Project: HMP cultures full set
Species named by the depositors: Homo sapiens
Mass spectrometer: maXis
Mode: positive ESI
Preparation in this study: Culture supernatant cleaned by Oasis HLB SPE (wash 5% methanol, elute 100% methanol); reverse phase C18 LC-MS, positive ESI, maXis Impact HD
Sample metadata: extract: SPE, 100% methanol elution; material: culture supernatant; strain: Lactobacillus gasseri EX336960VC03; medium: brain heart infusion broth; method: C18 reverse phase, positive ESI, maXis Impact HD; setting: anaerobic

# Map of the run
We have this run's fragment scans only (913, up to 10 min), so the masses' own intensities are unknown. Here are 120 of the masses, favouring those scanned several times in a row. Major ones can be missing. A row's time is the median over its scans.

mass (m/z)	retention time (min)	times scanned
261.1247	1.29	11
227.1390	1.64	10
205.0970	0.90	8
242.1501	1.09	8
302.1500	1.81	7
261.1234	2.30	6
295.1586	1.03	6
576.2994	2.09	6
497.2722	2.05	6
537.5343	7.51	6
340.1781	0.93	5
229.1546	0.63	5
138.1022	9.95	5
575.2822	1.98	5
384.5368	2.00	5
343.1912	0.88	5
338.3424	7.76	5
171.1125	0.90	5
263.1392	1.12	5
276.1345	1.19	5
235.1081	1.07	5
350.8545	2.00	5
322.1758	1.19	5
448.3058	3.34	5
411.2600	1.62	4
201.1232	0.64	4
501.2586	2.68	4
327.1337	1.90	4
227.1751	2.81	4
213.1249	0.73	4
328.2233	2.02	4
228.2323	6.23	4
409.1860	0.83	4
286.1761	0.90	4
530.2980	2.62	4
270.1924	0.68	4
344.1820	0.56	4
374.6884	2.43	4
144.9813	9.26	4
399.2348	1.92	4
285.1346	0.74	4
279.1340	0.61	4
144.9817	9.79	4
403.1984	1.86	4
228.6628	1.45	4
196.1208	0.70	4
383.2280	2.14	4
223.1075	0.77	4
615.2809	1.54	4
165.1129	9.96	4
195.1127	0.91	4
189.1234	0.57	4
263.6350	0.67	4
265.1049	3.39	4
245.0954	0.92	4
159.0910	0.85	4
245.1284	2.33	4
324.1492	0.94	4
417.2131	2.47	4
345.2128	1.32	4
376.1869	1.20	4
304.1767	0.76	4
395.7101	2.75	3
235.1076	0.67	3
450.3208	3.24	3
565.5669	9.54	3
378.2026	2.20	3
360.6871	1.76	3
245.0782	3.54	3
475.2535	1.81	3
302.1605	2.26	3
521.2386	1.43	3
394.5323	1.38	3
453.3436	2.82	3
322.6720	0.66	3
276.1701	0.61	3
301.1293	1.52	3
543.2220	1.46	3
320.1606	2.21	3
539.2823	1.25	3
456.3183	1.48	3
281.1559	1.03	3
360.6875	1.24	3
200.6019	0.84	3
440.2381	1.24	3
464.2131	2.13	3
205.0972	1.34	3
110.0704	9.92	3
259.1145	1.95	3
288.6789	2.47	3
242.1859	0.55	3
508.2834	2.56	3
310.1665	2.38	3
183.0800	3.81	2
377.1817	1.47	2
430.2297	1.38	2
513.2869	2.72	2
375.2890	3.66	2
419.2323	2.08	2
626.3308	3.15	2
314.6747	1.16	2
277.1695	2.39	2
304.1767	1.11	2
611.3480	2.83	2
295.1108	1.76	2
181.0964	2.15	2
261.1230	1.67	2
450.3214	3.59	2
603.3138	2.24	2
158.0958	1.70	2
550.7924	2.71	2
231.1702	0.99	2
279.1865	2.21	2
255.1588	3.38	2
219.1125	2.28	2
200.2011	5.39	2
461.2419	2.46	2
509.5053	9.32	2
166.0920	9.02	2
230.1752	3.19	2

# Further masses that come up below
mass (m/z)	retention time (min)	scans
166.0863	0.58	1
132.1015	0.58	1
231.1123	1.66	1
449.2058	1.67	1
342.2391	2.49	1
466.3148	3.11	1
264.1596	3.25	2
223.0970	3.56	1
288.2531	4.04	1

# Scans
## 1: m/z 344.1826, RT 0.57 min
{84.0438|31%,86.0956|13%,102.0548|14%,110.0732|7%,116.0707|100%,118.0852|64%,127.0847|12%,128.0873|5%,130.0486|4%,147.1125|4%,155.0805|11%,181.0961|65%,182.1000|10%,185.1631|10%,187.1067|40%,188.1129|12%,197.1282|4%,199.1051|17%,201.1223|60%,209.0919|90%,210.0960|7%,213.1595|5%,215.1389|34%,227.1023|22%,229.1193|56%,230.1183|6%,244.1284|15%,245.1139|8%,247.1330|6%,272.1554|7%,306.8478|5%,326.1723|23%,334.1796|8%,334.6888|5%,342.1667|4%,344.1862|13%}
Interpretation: Tentatively Glu-Val-Pro, CC(C)C(NC(=O)C(N)CCC(=O)O)C(=O)N1CCCC1C(=O)O or a related isomer (C15H25N3O6, [M+H]+). Likely class: Carboxylic acids and derivatives.
Peak formulas, by exact mass:
  m/z 84.0438 C4H6NO+
  m/z 86.0956 C5H12N+
  m/z 102.0548 C4H8NO2+
  m/z 116.0707 C5H10NO2+
  m/z 118.0852 C5H12NO2+
  m/z 130.0486 C5H8NO3+
  m/z 147.1125 C6H15N2O2+ (loss of C9H11NO4)
  m/z 155.0805 C7H11N2O2+ (loss of C8H15NO4)
  m/z 181.0961 C9H13N2O2+ (loss of C6H13NO4)
  m/z 185.1631 C10H21N2O+ (loss of C5H5NO5)
  m/z 187.1067 C8H15N2O3+ (loss of C7H11NO3)
  m/z 201.1223 C9H17N2O3+ (loss of C6H9NO3)
  m/z 209.0919 C10H13N2O3+ (loss of C5H13NO3)
  m/z 213.1595 C11H21N2O2+ (loss of C4H5NO4)
  m/z 215.1389 C10H19N2O3+ (loss of C5H7NO3)
  m/z 227.1023 C10H15N2O4+ (loss of C5H11NO2)
  m/z 229.1193 C13H15N3O+•
  m/z 244.1284 C10H18N3O4+ (loss of C5H8O2)

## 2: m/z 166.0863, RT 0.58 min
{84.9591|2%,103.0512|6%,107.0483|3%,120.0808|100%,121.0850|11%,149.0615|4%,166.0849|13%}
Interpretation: [M+H]+ of C9H11NO2, probably Phenylalanine, NC(Cc1ccccc1)C(=O)O. This scan alone may not settle the call.
Possible structures for C9H11NO2 [M+H]+ (probability):
  74% Phenylalanine, NC(Cc1ccccc1)C(=O)O
  26% none of these

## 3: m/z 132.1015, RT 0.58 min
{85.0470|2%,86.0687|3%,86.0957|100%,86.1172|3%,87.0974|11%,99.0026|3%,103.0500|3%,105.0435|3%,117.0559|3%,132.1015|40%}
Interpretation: Tentatively Leucine, CC(C)CC(N)C(=O)O or a related isomer (C6H13NO2, [M+H]+). Likely class: Carboxylic acids and derivatives. This scan alone may not settle the call.
Peak formulas, by exact mass:
  m/z 86.0957 C5H12N+ (loss of CH2O2)
  m/z 132.1015 C6H14NO2+ (precursor)

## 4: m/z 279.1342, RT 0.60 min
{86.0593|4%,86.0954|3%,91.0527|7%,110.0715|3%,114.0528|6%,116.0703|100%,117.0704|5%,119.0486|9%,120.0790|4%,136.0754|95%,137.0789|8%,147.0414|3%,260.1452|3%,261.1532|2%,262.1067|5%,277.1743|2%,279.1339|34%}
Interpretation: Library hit: tyrosyl-proline; C14H18N2O4; [M+H]+; Oc1ccc(CC(N)C(=O)N2CCCC2C(=O)O)cc1. (Organic acids and derivatives / Carboxylic acids and derivatives).
Peak formulas, by exact mass:
  m/z 86.0954 C5H12N+ (loss of C9H7NO4)
  m/z 116.0703 C5H10NO2+ (piece *N1CCCC1C(=O)O)
  m/z 119.0486 C8H7O+ (loss of C6H12N2O3)
  m/z 136.0754 C8H10NO+ tyrosine immonium
  m/z 262.1067 C14H16NO4+ (loss of NH3)
  m/z 279.1339 C14H19N2O4+ (precursor)

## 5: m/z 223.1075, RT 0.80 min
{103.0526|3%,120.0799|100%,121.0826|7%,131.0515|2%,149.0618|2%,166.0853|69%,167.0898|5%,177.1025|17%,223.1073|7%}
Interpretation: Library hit: Glycyl-L-phenylalanine; C11H14N2O3; [M+H]+; NCC(=O)NC(Cc1ccccc1)C(=O)O. Class: Organic acids and derivatives > Carboxylic acids and derivatives.
Peak formulas, by exact mass:
  m/z 166.0853 C9H12NO2+ (piece *NC(Cc1ccccc1)C(=O)O)
  m/z 177.1025 C10H13N2O+ (loss of CH2O2)
  m/z 223.1073 C11H15N2O3+ (precursor)

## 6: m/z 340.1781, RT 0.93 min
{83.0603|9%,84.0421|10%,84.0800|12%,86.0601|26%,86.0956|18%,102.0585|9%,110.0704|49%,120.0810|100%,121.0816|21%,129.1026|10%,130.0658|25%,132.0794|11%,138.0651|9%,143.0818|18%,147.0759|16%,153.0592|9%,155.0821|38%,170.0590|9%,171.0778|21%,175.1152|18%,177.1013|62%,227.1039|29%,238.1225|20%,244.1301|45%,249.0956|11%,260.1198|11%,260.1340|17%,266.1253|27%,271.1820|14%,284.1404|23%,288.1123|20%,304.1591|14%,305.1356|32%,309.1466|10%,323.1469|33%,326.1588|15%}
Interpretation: Tentatively Alogliptin, Cn1c(=O)cc(N2CCCC(N)C2)n(Cc2ccccc2C#N)c1=O or a related isomer (C18H21N5O2, [M+H]+). This scan alone may not settle the call.
Peak formulas, by exact mass:
  m/z 83.0603 C4H7N2+
  m/z 84.0800 C5H10N+
  m/z 86.0601 C4H8NO+
  m/z 86.0956 C5H12N+
  m/z 110.0704 C5H8N3+
  m/z 129.1026 C6H13N2O+
  m/z 132.0794 C9H10N+
  m/z 138.0651 C6H8N3O+
  m/z 143.0818 C6H11N2O2+ (loss of C12H11N3)
  m/z 170.0590 C11H8NO+ (loss of C7H14N4O)
  m/z 171.0778 C10H9N3+•
  m/z 177.1013 C10H13N2O+ (loss of C8H9N3O)
  m/z 227.1039 C13H13N3O+•
  m/z 238.1225 C16H16NO+ (loss of C2H6N4O)
  m/z 244.1301 C13H16N4O+•
  m/z 323.1469 C18H19N4O2+ (loss of NH3)
  m/z 326.1588 C17H20N5O2+ (loss of CH2)
Possible structures for C18H21N5O2 [M+H]+ (probability):
  36% Alogliptin, Cn1c(=O)cc(N2CCCC(N)C2)n(Cc2ccccc2C#N)c1=O
  64% none of these

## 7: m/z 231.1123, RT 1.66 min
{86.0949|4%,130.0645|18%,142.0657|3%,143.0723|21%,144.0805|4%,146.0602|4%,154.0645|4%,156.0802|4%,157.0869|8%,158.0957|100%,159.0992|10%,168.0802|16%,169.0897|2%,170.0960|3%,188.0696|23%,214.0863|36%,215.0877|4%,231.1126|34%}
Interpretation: Putatively Tetrahydroharman-3-carboxylic acid (C13H14N2O2, [M+H]+): CC1NC(C(=O)O)Cc2c1[nH]c1ccccc21. Class: Harmala alkaloids.
Peak formulas, by exact mass:
  m/z 130.0645 C9H8N+ indolylmethyl (quinolinium)
  m/z 143.0723 C10H9N+•
  m/z 144.0805 C10H10N+ (loss of C3H5NO2)
  m/z 146.0602 C9H8NO+ (loss of C4H7NO)
  m/z 154.0645 C11H8N+ (loss of C2H7NO2)
  m/z 156.0802 C11H10N+ (loss of C2H5NO2)
  m/z 158.0957 C11H12N+ (loss of C2H3NO2)
  m/z 168.0802 C12H10N+ (loss of CH5NO2)
  m/z 170.0960 C12H12N+ (loss of CH3NO2)
  m/z 188.0696 C11H10NO2+ (loss of C2H5N)
  m/z 214.0863 C13H12NO2+ (loss of NH3)
  m/z 231.1126 C13H15N2O2+ (precursor)

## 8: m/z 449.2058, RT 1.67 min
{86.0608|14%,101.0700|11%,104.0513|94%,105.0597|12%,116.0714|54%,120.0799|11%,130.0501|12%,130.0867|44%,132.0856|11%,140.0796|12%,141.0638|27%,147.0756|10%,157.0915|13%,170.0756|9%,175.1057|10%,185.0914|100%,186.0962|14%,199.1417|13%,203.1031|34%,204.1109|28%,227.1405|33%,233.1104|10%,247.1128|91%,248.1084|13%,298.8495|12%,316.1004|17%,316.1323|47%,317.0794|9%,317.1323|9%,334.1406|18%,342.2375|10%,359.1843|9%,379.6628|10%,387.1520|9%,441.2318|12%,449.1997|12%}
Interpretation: [M+H]+ of C18H32N4O7S; probably CSCCC(NC(=O)C(NC(=O)C(N)C(C)O)C(C)O)C(=O)N1CCCC1C(=O)O or a near isomer. Likely class: Carboxylic acids and derivatives.
Peak formulas, by exact mass:
  m/z 101.0700 C4H9N2O+
  m/z 130.0501 C5H8NO3+
  m/z 130.0867 C6H12NO2+
  m/z 147.0756 C5H11N2O3+
  m/z 170.0756 C3H12N3O5+
  m/z 175.1057 C7H15N2O3+
  m/z 185.0914 C8H13N2O3+
  m/z 203.1031 C11H13N3O+•
  m/z 204.1109 C11H14N3O+
  m/z 233.1104 C13H17N2S+
  m/z 247.1128 C15H19OS+
  m/z 317.0794 C12H17N2O6S+ (loss of C6H16N2O)
  m/z 334.1406 C13H24N3O5S+ (loss of C5H9NO2)
  m/z 342.2375 C17H32N3O4+ (loss of CHNO3S)
  m/z 449.1997 C18H33N4O7S+ (precursor)

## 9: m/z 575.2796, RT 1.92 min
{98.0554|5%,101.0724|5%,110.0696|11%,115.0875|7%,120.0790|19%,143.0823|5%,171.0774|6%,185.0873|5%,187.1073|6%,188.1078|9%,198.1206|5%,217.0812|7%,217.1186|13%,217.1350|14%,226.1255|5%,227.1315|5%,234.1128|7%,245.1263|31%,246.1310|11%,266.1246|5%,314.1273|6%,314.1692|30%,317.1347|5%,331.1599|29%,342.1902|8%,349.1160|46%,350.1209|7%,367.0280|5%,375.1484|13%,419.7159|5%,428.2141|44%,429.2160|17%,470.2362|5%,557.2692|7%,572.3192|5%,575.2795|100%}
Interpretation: Tentatively NC(=O)CCC(NC(=O)C1CCCN1C(=O)C1CCCN1C(=O)C(N)Cc1ccccc1)C(=O)NC(CO)C(=O)O or a related isomer (C27H38N6O8, [M+H]+). Likely class: Polypeptides. This scan alone may not settle the call.
Peak formulas, by exact mass:
  m/z 171.0774 C10H9N3+•
  m/z 187.1073 C8H15N2O3+
  m/z 198.1206 C7H14N6O+•
  m/z 234.1128 C13H16NO3+
  m/z 245.1263 C14H17N2O2+
  m/z 266.1246 C11H16N5O3+
  m/z 314.1692 C14H24N3O5+
  m/z 331.1599 C13H23N4O6+
  m/z 349.1160 C17H19NO7+•
  m/z 375.1484 C14H23N4O8+
  m/z 470.2362 C24H32N5O5+ (loss of C3H7NO3)
  m/z 557.2692 C27H37N6O7+ (loss of H2O)
  m/z 575.2795 C27H39N6O8+ (precursor)

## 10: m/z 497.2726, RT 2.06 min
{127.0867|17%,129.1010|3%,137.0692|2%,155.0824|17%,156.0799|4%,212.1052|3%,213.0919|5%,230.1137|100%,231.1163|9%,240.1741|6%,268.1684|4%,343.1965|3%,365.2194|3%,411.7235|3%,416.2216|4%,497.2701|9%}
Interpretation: Tentatively CCC(C)C(NC(=O)C1CCCN1C(=O)CN)C(=O)N1CCCC1C(=O)NC(CC(N)=O)C(=O)O or a related isomer (C22H36N6O7, [M+H]+). Likely class: Polypeptides.
Peak formulas, by exact mass:
  m/z 127.0867 C6H11N2O+
  m/z 240.1741 C17H22N+
  m/z 268.1684 C18H22NO+
  m/z 497.2701 C22H37N6O7+ (precursor)

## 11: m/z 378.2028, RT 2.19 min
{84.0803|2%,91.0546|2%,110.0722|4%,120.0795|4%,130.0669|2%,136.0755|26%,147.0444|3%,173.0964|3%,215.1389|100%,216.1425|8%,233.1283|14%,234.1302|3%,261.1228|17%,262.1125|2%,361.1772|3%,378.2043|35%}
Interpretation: [M+H]+ of C19H27N3O5; probably Tyr-Pro-Val, CC(C)C(NC(=O)C1CCCN1C(=O)C(N)Cc1ccc(O)cc1)C(=O)O or a near isomer.
Peak formulas, by exact mass:
  m/z 136.0755 C8H10NO+
  m/z 215.1389 C10H19N2O3+ (loss of C9H9NO2)
  m/z 233.1283 C13H17N2O2+ (loss of C6H11NO3)
  m/z 261.1228 C14H17N2O3+ (loss of C5H11NO2)
  m/z 378.2043 C19H28N3O5+ (precursor)

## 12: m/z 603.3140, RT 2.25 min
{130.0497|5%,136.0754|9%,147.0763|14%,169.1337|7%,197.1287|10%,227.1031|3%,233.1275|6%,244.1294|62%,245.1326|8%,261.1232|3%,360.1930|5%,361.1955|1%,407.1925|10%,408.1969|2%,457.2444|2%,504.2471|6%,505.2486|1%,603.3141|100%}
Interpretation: [M+H]+ of C29H42N6O8; probably CC(C)C(N)C(=O)N1CCCC1C(=O)NC(Cc1ccc(O)cc1)C(=O)N1CCCC1C(=O)NC(CCC(N)=O)C(=O)O or a near isomer. Likely class: Polypeptides.
Peak formulas, by exact mass:
  m/z 130.0497 C5H8NO3+
  m/z 136.0754 C8H10NO+
  m/z 147.0763 C5H11N2O3+
  m/z 169.1337 C9H17N2O+
  m/z 197.1287 C10H17N2O2+
  m/z 227.1031 C11H11N6+
  m/z 233.1275 C13H17N2O2+
  m/z 261.1232 C14H17N2O3+
  m/z 360.1930 C24H26NO2+
  m/z 603.3141 C29H43N6O8+ (precursor)

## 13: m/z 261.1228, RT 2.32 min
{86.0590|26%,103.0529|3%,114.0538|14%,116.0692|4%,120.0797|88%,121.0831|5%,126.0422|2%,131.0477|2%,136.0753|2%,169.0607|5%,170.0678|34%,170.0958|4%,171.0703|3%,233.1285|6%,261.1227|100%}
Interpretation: Tentative: cyclo(Phe-4-Hyp) (C14H16N2O3, [M+H]+), O=C1NC(Cc2ccccc2)C(=O)N2CC(O)CC12, or a close isomer. (Organic acids and derivatives > Carboxylic acids and derivatives).
Peak formulas, by exact mass:
  m/z 103.0529 C8H7+ (loss of C6H10N2O3)
  m/z 114.0538 C5H8NO2+ (loss of C9H9NO)
  m/z 131.0477 C9H7O+ (loss of C5H10N2O2)
  m/z 170.0678 C7H10N2O3+•
  m/z 233.1285 C13H17N2O2+ (loss of CO)
  m/z 261.1227 C14H17N2O3+ (precursor)

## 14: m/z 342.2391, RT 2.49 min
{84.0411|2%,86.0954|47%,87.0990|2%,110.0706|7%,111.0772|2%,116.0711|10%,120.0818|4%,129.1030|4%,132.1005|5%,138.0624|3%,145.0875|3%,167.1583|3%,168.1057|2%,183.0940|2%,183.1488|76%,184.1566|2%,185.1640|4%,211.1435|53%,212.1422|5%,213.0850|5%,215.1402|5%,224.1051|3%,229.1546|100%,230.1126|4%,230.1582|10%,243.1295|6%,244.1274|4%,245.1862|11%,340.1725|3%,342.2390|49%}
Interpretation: [M+H]+ of C17H31N3O4: diprotin A, CCC(C)C(N)C(=O)N1CCCC1C(=O)NC(C(=O)O)C(C)CC, or an isomer much like it. Likely class: Carboxylic acids and derivatives.
Peak formulas, by exact mass:
  m/z 86.0954 C5H12N+
  m/z 110.0706 C5H8N3+
  m/z 116.0711 C5H10NO2+
  m/z 132.1005 C6H14NO2+
  m/z 183.1488 C10H19N2O+ (loss of C7H13NO3)
  m/z 185.1640 C10H21N2O+ (loss of C7H11NO3)
  m/z 211.1435 C11H19N2O2+ (loss of C6H13NO2)
  m/z 212.1422 C15H18N+
  m/z 213.0850 C9H13N2O4+ (loss of C8H19N)
  m/z 229.1546 C11H21N2O3+ (loss of C6H11NO)
  m/z 230.1126 C9H16N3O4+ (loss of C8H16)
  m/z 245.1862 C12H25N2O3+ (loss of C5H7NO)
  m/z 342.2390 C17H32N3O4+ (precursor)
Possible structures for C17H31N3O4 [M+H]+ (probability):
  19% diprotin A, CCC(C)C(N)C(=O)N1CCCC1C(=O)NC(C(=O)O)C(C)CC
  7% Leu-Pro-Ile, CCC(C)C(NC(=O)C1CCCN1C(=O)C(N)CC(C)C)C(=O)O
  6% Ile-Pro-Leu, CCC(C)C(N)C(=O)N1CCCC1C(=O)NC(CC(C)C)C(=O)O
  5% Leu-Pro-Leu, CC(C)CC(N)C(=O)N1CCCC1C(=O)NC(CC(C)C)C(=O)O
  63% none of these

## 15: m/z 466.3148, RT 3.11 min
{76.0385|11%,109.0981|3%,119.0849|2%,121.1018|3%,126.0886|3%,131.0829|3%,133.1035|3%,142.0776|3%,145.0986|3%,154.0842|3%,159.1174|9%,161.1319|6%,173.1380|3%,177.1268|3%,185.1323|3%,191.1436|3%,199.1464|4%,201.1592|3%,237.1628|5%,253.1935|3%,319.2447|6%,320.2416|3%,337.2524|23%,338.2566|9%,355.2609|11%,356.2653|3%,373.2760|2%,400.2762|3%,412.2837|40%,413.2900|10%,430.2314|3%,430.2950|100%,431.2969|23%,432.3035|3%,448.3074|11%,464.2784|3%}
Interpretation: Level 3: C26H43NO6 | [M+H]+ | glycohyocholic acid or isomer | CC(CCC(=O)NCC(=O)O)C1CCC2C3C(O)C(O)C4CC(O)CCC4(C)C3CCC12C. Compound class: Lipids and lipid-like molecules > Steroids and steroid derivatives.
Peak formulas, by exact mass:
  m/z 76.0385 C2H6NO2+
  m/z 319.2447 C17H35O5+ (loss of C9H9NO)
  m/z 337.2524 C24H33O+
  m/z 355.2609 C24H35O2+
  m/z 412.2837 C26H38NO3+ (loss of 3 H2O)
  m/z 430.2950 C26H40NO4+ (loss of 2 H2O)

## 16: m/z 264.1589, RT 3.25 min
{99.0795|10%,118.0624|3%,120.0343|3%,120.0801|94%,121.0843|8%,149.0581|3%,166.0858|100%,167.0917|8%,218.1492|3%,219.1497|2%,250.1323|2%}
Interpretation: Level 2: Phe-C6:0 | C15H21NO3 | [M+H]+ | CCCCCC(=O)NC(Cc1ccccc1)C(=O)O Isomers are not excluded.
Peak formulas, by exact mass:
  m/z 99.0795 C6H11O+ (piece *C(=O)CCCCC)
  m/z 149.0581 C9H9O2+ (piece *C(Cc1ccccc1)C(=O)O)
  m/z 166.0858 C9H12NO2+ (piece *NC(Cc1ccccc1)C(=O)O)

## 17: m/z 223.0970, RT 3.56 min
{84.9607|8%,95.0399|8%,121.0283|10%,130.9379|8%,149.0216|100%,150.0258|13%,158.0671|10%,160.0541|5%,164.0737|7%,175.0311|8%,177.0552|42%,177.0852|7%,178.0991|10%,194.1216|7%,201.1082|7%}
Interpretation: [M+H]+ of C12H14O4, probably Diethyl phthalate, CCOC(=O)c1ccccc1C(=O)OCC. This scan alone may not settle the call.
Peak formulas, by exact mass:
  m/z 121.0283 C7H5O2+ (loss of C5H10O2)
  m/z 149.0216 C8H5O3+ (loss of C4H10O)
  m/z 178.0991 C11H14O2+•
Possible structures for C12H14O4 [M+H]+ (probability):
  79% Diethyl phthalate, CCOC(=O)c1ccccc1C(=O)OCC
  21% none of these

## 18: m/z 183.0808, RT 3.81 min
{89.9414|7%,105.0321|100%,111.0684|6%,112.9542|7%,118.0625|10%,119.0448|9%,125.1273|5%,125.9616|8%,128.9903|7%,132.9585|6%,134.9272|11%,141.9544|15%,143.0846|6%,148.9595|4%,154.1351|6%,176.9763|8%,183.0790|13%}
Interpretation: [M+H]+ of C13H10O, probably Benzophenone, O=C(c1ccccc1)c1ccccc1. Likely class: Benzene and substituted derivatives. This scan alone may not settle the call.
Peak formulas, by exact mass:
  m/z 105.0321 C7H5O+ benzoyl
  m/z 183.0790 C13H11O+ (precursor)
Possible structures for C13H10O [M+H]+ (probability):
  86% Benzophenone, O=C(c1ccccc1)c1ccccc1
  14% none of these

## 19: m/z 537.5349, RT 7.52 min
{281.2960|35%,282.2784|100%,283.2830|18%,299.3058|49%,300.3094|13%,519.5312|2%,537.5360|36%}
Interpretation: Tentatively N-[2-(hexadecanoylamino)ethyl]hexadecanamide, CCCCCCCCCCCCCCCC(=O)NCCNC(=O)CCCCCCCCCCCCCCC or a related isomer (C34H68N2O2, [M+H]+). Likely class: Fatty Acyls.
Peak formulas, by exact mass:
  m/z 282.2784 C18H36NO+
  m/z 299.3058 C18H39N2O+
  m/z 537.5360 C34H69N2O2+ (precursor)

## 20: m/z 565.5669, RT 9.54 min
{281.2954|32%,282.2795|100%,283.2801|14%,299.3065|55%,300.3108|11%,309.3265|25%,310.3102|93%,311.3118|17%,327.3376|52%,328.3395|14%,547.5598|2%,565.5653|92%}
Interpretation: [M+H]+ of C36H72N2O2; probably N-[2-(hexadecanoylamino)ethyl]octadecanamide, CCCCCCCCCCCCCCCCCC(=O)NCCNC(=O)CCCCCCCCCCCCCCC or a near isomer.
Peak formulas, by exact mass:
  m/z 281.2954 C18H37N2+
  m/z 282.2795 C18H36NO+
  m/z 309.3265 C20H41N2+
  m/z 310.3102 C20H40NO+
  m/z 327.3376 C20H43N2O+
  m/z 565.5653 C36H73N2O2+ (precursor)

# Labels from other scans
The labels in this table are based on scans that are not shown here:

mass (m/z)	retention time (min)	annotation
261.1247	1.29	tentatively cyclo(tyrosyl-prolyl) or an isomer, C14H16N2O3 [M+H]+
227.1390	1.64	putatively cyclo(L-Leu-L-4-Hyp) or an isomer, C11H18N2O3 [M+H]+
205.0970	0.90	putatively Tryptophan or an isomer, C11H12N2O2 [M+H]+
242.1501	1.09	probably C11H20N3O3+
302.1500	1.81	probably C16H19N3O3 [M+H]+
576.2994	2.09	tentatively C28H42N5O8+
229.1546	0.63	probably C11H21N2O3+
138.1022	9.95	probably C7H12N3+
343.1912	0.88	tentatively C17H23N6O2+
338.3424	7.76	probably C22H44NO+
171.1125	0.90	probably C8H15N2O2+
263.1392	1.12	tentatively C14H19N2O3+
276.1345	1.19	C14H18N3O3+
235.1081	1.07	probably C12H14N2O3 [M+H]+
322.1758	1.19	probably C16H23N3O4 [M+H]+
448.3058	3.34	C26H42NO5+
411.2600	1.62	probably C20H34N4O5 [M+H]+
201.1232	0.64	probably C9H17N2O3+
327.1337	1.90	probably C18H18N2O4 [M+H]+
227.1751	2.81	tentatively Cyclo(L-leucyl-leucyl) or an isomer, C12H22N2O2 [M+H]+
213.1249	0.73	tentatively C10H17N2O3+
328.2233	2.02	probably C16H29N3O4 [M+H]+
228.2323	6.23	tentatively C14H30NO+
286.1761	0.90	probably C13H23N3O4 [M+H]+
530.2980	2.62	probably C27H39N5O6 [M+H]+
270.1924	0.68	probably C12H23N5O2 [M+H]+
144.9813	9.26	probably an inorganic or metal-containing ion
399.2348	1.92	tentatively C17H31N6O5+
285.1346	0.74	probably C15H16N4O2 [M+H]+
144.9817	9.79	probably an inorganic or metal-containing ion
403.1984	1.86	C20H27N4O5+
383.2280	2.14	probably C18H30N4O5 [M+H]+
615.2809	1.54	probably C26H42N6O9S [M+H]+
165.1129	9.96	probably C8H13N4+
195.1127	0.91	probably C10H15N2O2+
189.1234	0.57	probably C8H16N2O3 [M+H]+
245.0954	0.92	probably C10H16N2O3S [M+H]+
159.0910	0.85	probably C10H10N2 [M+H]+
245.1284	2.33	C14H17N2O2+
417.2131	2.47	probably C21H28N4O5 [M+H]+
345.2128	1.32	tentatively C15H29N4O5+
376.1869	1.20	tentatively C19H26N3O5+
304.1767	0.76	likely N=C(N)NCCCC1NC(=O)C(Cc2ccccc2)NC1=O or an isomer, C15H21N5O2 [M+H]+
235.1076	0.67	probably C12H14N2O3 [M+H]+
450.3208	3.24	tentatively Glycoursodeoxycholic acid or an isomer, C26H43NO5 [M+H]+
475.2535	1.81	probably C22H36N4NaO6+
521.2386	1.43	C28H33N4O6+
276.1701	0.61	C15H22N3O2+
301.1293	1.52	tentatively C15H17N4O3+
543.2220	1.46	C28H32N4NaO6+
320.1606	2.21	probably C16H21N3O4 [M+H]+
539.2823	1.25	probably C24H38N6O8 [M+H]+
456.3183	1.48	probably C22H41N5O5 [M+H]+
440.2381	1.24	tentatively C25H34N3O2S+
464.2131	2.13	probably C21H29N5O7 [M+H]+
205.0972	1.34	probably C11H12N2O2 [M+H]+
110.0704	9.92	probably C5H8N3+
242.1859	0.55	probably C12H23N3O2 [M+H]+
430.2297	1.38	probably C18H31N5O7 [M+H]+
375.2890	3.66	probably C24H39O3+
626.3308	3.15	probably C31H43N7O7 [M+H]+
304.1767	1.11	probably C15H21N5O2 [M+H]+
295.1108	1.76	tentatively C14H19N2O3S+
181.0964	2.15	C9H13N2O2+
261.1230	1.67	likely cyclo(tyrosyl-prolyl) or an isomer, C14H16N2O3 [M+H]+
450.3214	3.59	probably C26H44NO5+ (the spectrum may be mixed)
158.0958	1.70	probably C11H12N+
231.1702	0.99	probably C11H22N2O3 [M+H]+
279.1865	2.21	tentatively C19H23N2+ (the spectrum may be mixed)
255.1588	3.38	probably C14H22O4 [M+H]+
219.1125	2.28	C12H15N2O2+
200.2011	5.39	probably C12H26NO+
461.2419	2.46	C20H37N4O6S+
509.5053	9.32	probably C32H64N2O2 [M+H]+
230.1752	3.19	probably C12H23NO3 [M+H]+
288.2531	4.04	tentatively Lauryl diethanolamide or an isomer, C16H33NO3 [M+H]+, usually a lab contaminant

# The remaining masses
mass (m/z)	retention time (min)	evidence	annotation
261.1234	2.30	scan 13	tentatively cyclo(Phe-4-Hyp) or an isomer, C14H16N2O3 [M+H]+
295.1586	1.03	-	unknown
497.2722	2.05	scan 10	tentatively CCC(C)C(NC(=O)C1CCCN1C(=O)CN)C(=O)N1CCCC1C(=O)NC(CC(N)=O)C(=O)O or an isomer, C22H36N6O7 [M+H]+
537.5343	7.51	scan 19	tentatively N-[2-(hexadecanoylamino)ethyl]hexadecanamide or an isomer, C34H68N2O2 [M+H]+, usually a lab contaminant
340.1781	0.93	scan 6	tentatively Alogliptin or an isomer, C18H21N5O2 [M+H]+
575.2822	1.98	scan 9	tentatively NC(=O)CCC(NC(=O)C1CCCN1C(=O)C1CCCN1C(=O)C(N)Cc1ccccc1)C(=O)NC(CO)C(=O)O or an isomer, C27H38N6O8 [M+H]+
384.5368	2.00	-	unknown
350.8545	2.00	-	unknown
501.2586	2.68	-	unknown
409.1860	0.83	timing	probably [2M+H]+ of the molecule that gives 205.0970 (putatively Tryptophan or an isomer)
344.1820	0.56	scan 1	tentatively Glu-Val-Pro or an isomer, C15H25N3O6 [M+H]+
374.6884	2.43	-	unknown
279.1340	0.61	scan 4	putatively tyrosyl-proline, C14H18N2O4 [M+H]+
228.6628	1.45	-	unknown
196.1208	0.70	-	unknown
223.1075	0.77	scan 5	putatively Glycyl-L-phenylalanine, C11H14N2O3 [M+H]+
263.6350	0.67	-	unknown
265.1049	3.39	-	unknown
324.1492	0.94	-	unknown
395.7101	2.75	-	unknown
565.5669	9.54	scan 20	likely N-[2-(hexadecanoylamino)ethyl]octadecanamide or an isomer, C36H72N2O2 [M+H]+, usually a lab contaminant
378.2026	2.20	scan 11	likely Tyr-Pro-Val or an isomer, C19H27N3O5 [M+H]+
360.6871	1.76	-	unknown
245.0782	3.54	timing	probably [M+Na]+ of the molecule that gives 223.0970 (likely Diethyl phthalate), usually a lab contaminant
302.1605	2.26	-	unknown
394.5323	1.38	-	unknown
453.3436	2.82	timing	probably [2M+H]+ of the molecule that gives 227.1751 (tentatively Cyclo(L-leucyl-leucyl) or an isomer)
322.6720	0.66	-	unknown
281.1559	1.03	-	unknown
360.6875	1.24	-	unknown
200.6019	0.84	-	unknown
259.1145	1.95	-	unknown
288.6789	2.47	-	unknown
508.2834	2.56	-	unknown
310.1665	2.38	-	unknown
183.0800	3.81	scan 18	likely Benzophenone, C13H10O [M+H]+, usually a lab contaminant
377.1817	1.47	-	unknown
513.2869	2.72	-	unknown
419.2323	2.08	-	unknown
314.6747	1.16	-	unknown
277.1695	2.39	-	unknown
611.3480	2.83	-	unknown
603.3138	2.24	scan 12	likely CC(C)C(N)C(=O)N1CCCC1C(=O)NC(Cc1ccc(O)cc1)C(=O)N1CCCC1C(=O)NC(CCC(N)=O)C(=O)O or an isomer, C29H42N6O8 [M+H]+
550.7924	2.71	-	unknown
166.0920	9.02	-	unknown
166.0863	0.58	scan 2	likely Phenylalanine, C9H11NO2 [M+H]+
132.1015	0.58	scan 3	tentatively Leucine or an isomer, C6H13NO2 [M+H]+
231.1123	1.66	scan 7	putatively Tetrahydroharman-3-carboxylic acid, C13H14N2O2 [M+H]+
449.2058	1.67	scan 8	likely CSCCC(NC(=O)C(NC(=O)C(N)C(C)O)C(C)O)C(=O)N1CCCC1C(=O)O or an isomer, C18H32N4O7S [M+H]+
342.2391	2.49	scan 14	diprotin A or an isomer, C17H31N3O4 [M+H]+
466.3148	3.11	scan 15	tentatively glycohyocholic acid or an isomer, C26H43NO6 [M+H]+
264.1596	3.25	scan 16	putatively Phe-C6:0, C15H21NO3 [M+H]+
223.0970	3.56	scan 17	likely Diethyl phthalate, C12H14O4 [M+H]+, usually a lab contaminant

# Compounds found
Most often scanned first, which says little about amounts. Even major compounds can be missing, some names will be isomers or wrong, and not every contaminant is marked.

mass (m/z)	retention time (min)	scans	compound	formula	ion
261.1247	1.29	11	tentatively cyclo(tyrosyl-prolyl) or an isomer	C14H16N2O3	[M+H]+
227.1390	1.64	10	putatively cyclo(L-Leu-L-4-Hyp) or an isomer	C11H18N2O3	[M+H]+
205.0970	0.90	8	putatively Tryptophan or an isomer	C11H12N2O2	[M+H]+
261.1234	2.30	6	tentatively cyclo(Phe-4-Hyp) or an isomer	C14H16N2O3	[M+H]+
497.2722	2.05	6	tentatively CCC(C)C(NC(=O)C1CCCN1C(=O)CN)C(=O)N1CCCC1C(=O)NC(CC(N)=O)C(=O)O or an isomer	C22H36N6O7	[M+H]+
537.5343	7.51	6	tentatively N-[2-(hexadecanoylamino)ethyl]hexadecanamide or an isomer, usually a lab contaminant	C34H68N2O2	[M+H]+
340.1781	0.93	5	tentatively Alogliptin or an isomer	C18H21N5O2	[M+H]+
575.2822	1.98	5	tentatively NC(=O)CCC(NC(=O)C1CCCN1C(=O)C1CCCN1C(=O)C(N)Cc1ccccc1)C(=O)NC(CO)C(=O)O or an isomer	C27H38N6O8	[M+H]+
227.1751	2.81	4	tentatively Cyclo(L-leucyl-leucyl) or an isomer	C12H22N2O2	[M+H]+
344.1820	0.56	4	tentatively Glu-Val-Pro or an isomer	C15H25N3O6	[M+H]+
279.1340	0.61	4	putatively tyrosyl-proline	C14H18N2O4	[M+H]+
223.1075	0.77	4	putatively Glycyl-L-phenylalanine	C11H14N2O3	[M+H]+
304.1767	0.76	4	likely N=C(N)NCCCC1NC(=O)C(Cc2ccccc2)NC1=O or an isomer	C15H21N5O2	[M+H]+
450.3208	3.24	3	tentatively Glycoursodeoxycholic acid or an isomer	C26H43NO5	[M+H]+
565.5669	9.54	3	likely N-[2-(hexadecanoylamino)ethyl]octadecanamide or an isomer, usually a lab contaminant	C36H72N2O2	[M+H]+
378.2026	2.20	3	likely Tyr-Pro-Val or an isomer	C19H27N3O5	[M+H]+
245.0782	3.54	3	likely Diethyl phthalate, usually a lab contaminant	C12H14O4	probably [M+Na]+
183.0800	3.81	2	likely Benzophenone, usually a lab contaminant	C13H10O	[M+H]+
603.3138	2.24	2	likely CC(C)C(N)C(=O)N1CCCC1C(=O)NC(Cc1ccc(O)cc1)C(=O)N1CCCC1C(=O)NC(CCC(N)=O)C(=O)O or an isomer	C29H42N6O8	[M+H]+
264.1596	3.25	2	putatively Phe-C6:0	C15H21NO3	[M+H]+
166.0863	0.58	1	likely Phenylalanine	C9H11NO2	[M+H]+
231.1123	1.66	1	putatively Tetrahydroharman-3-carboxylic acid	C13H14N2O2	[M+H]+
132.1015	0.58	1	tentatively Leucine or an isomer	C6H13NO2	[M+H]+
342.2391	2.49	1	diprotin A or an isomer	C17H31N3O4	[M+H]+
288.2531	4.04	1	tentatively Lauryl diethanolamide or an isomer, usually a lab contaminant	C16H33NO3	[M+H]+
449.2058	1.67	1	likely CSCCC(NC(=O)C(NC(=O)C(N)C(C)O)C(C)O)C(=O)N1CCCC1C(=O)O or an isomer	C18H32N4O7S	[M+H]+
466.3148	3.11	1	tentatively glycohyocholic acid or an isomer	C26H43NO6	[M+H]+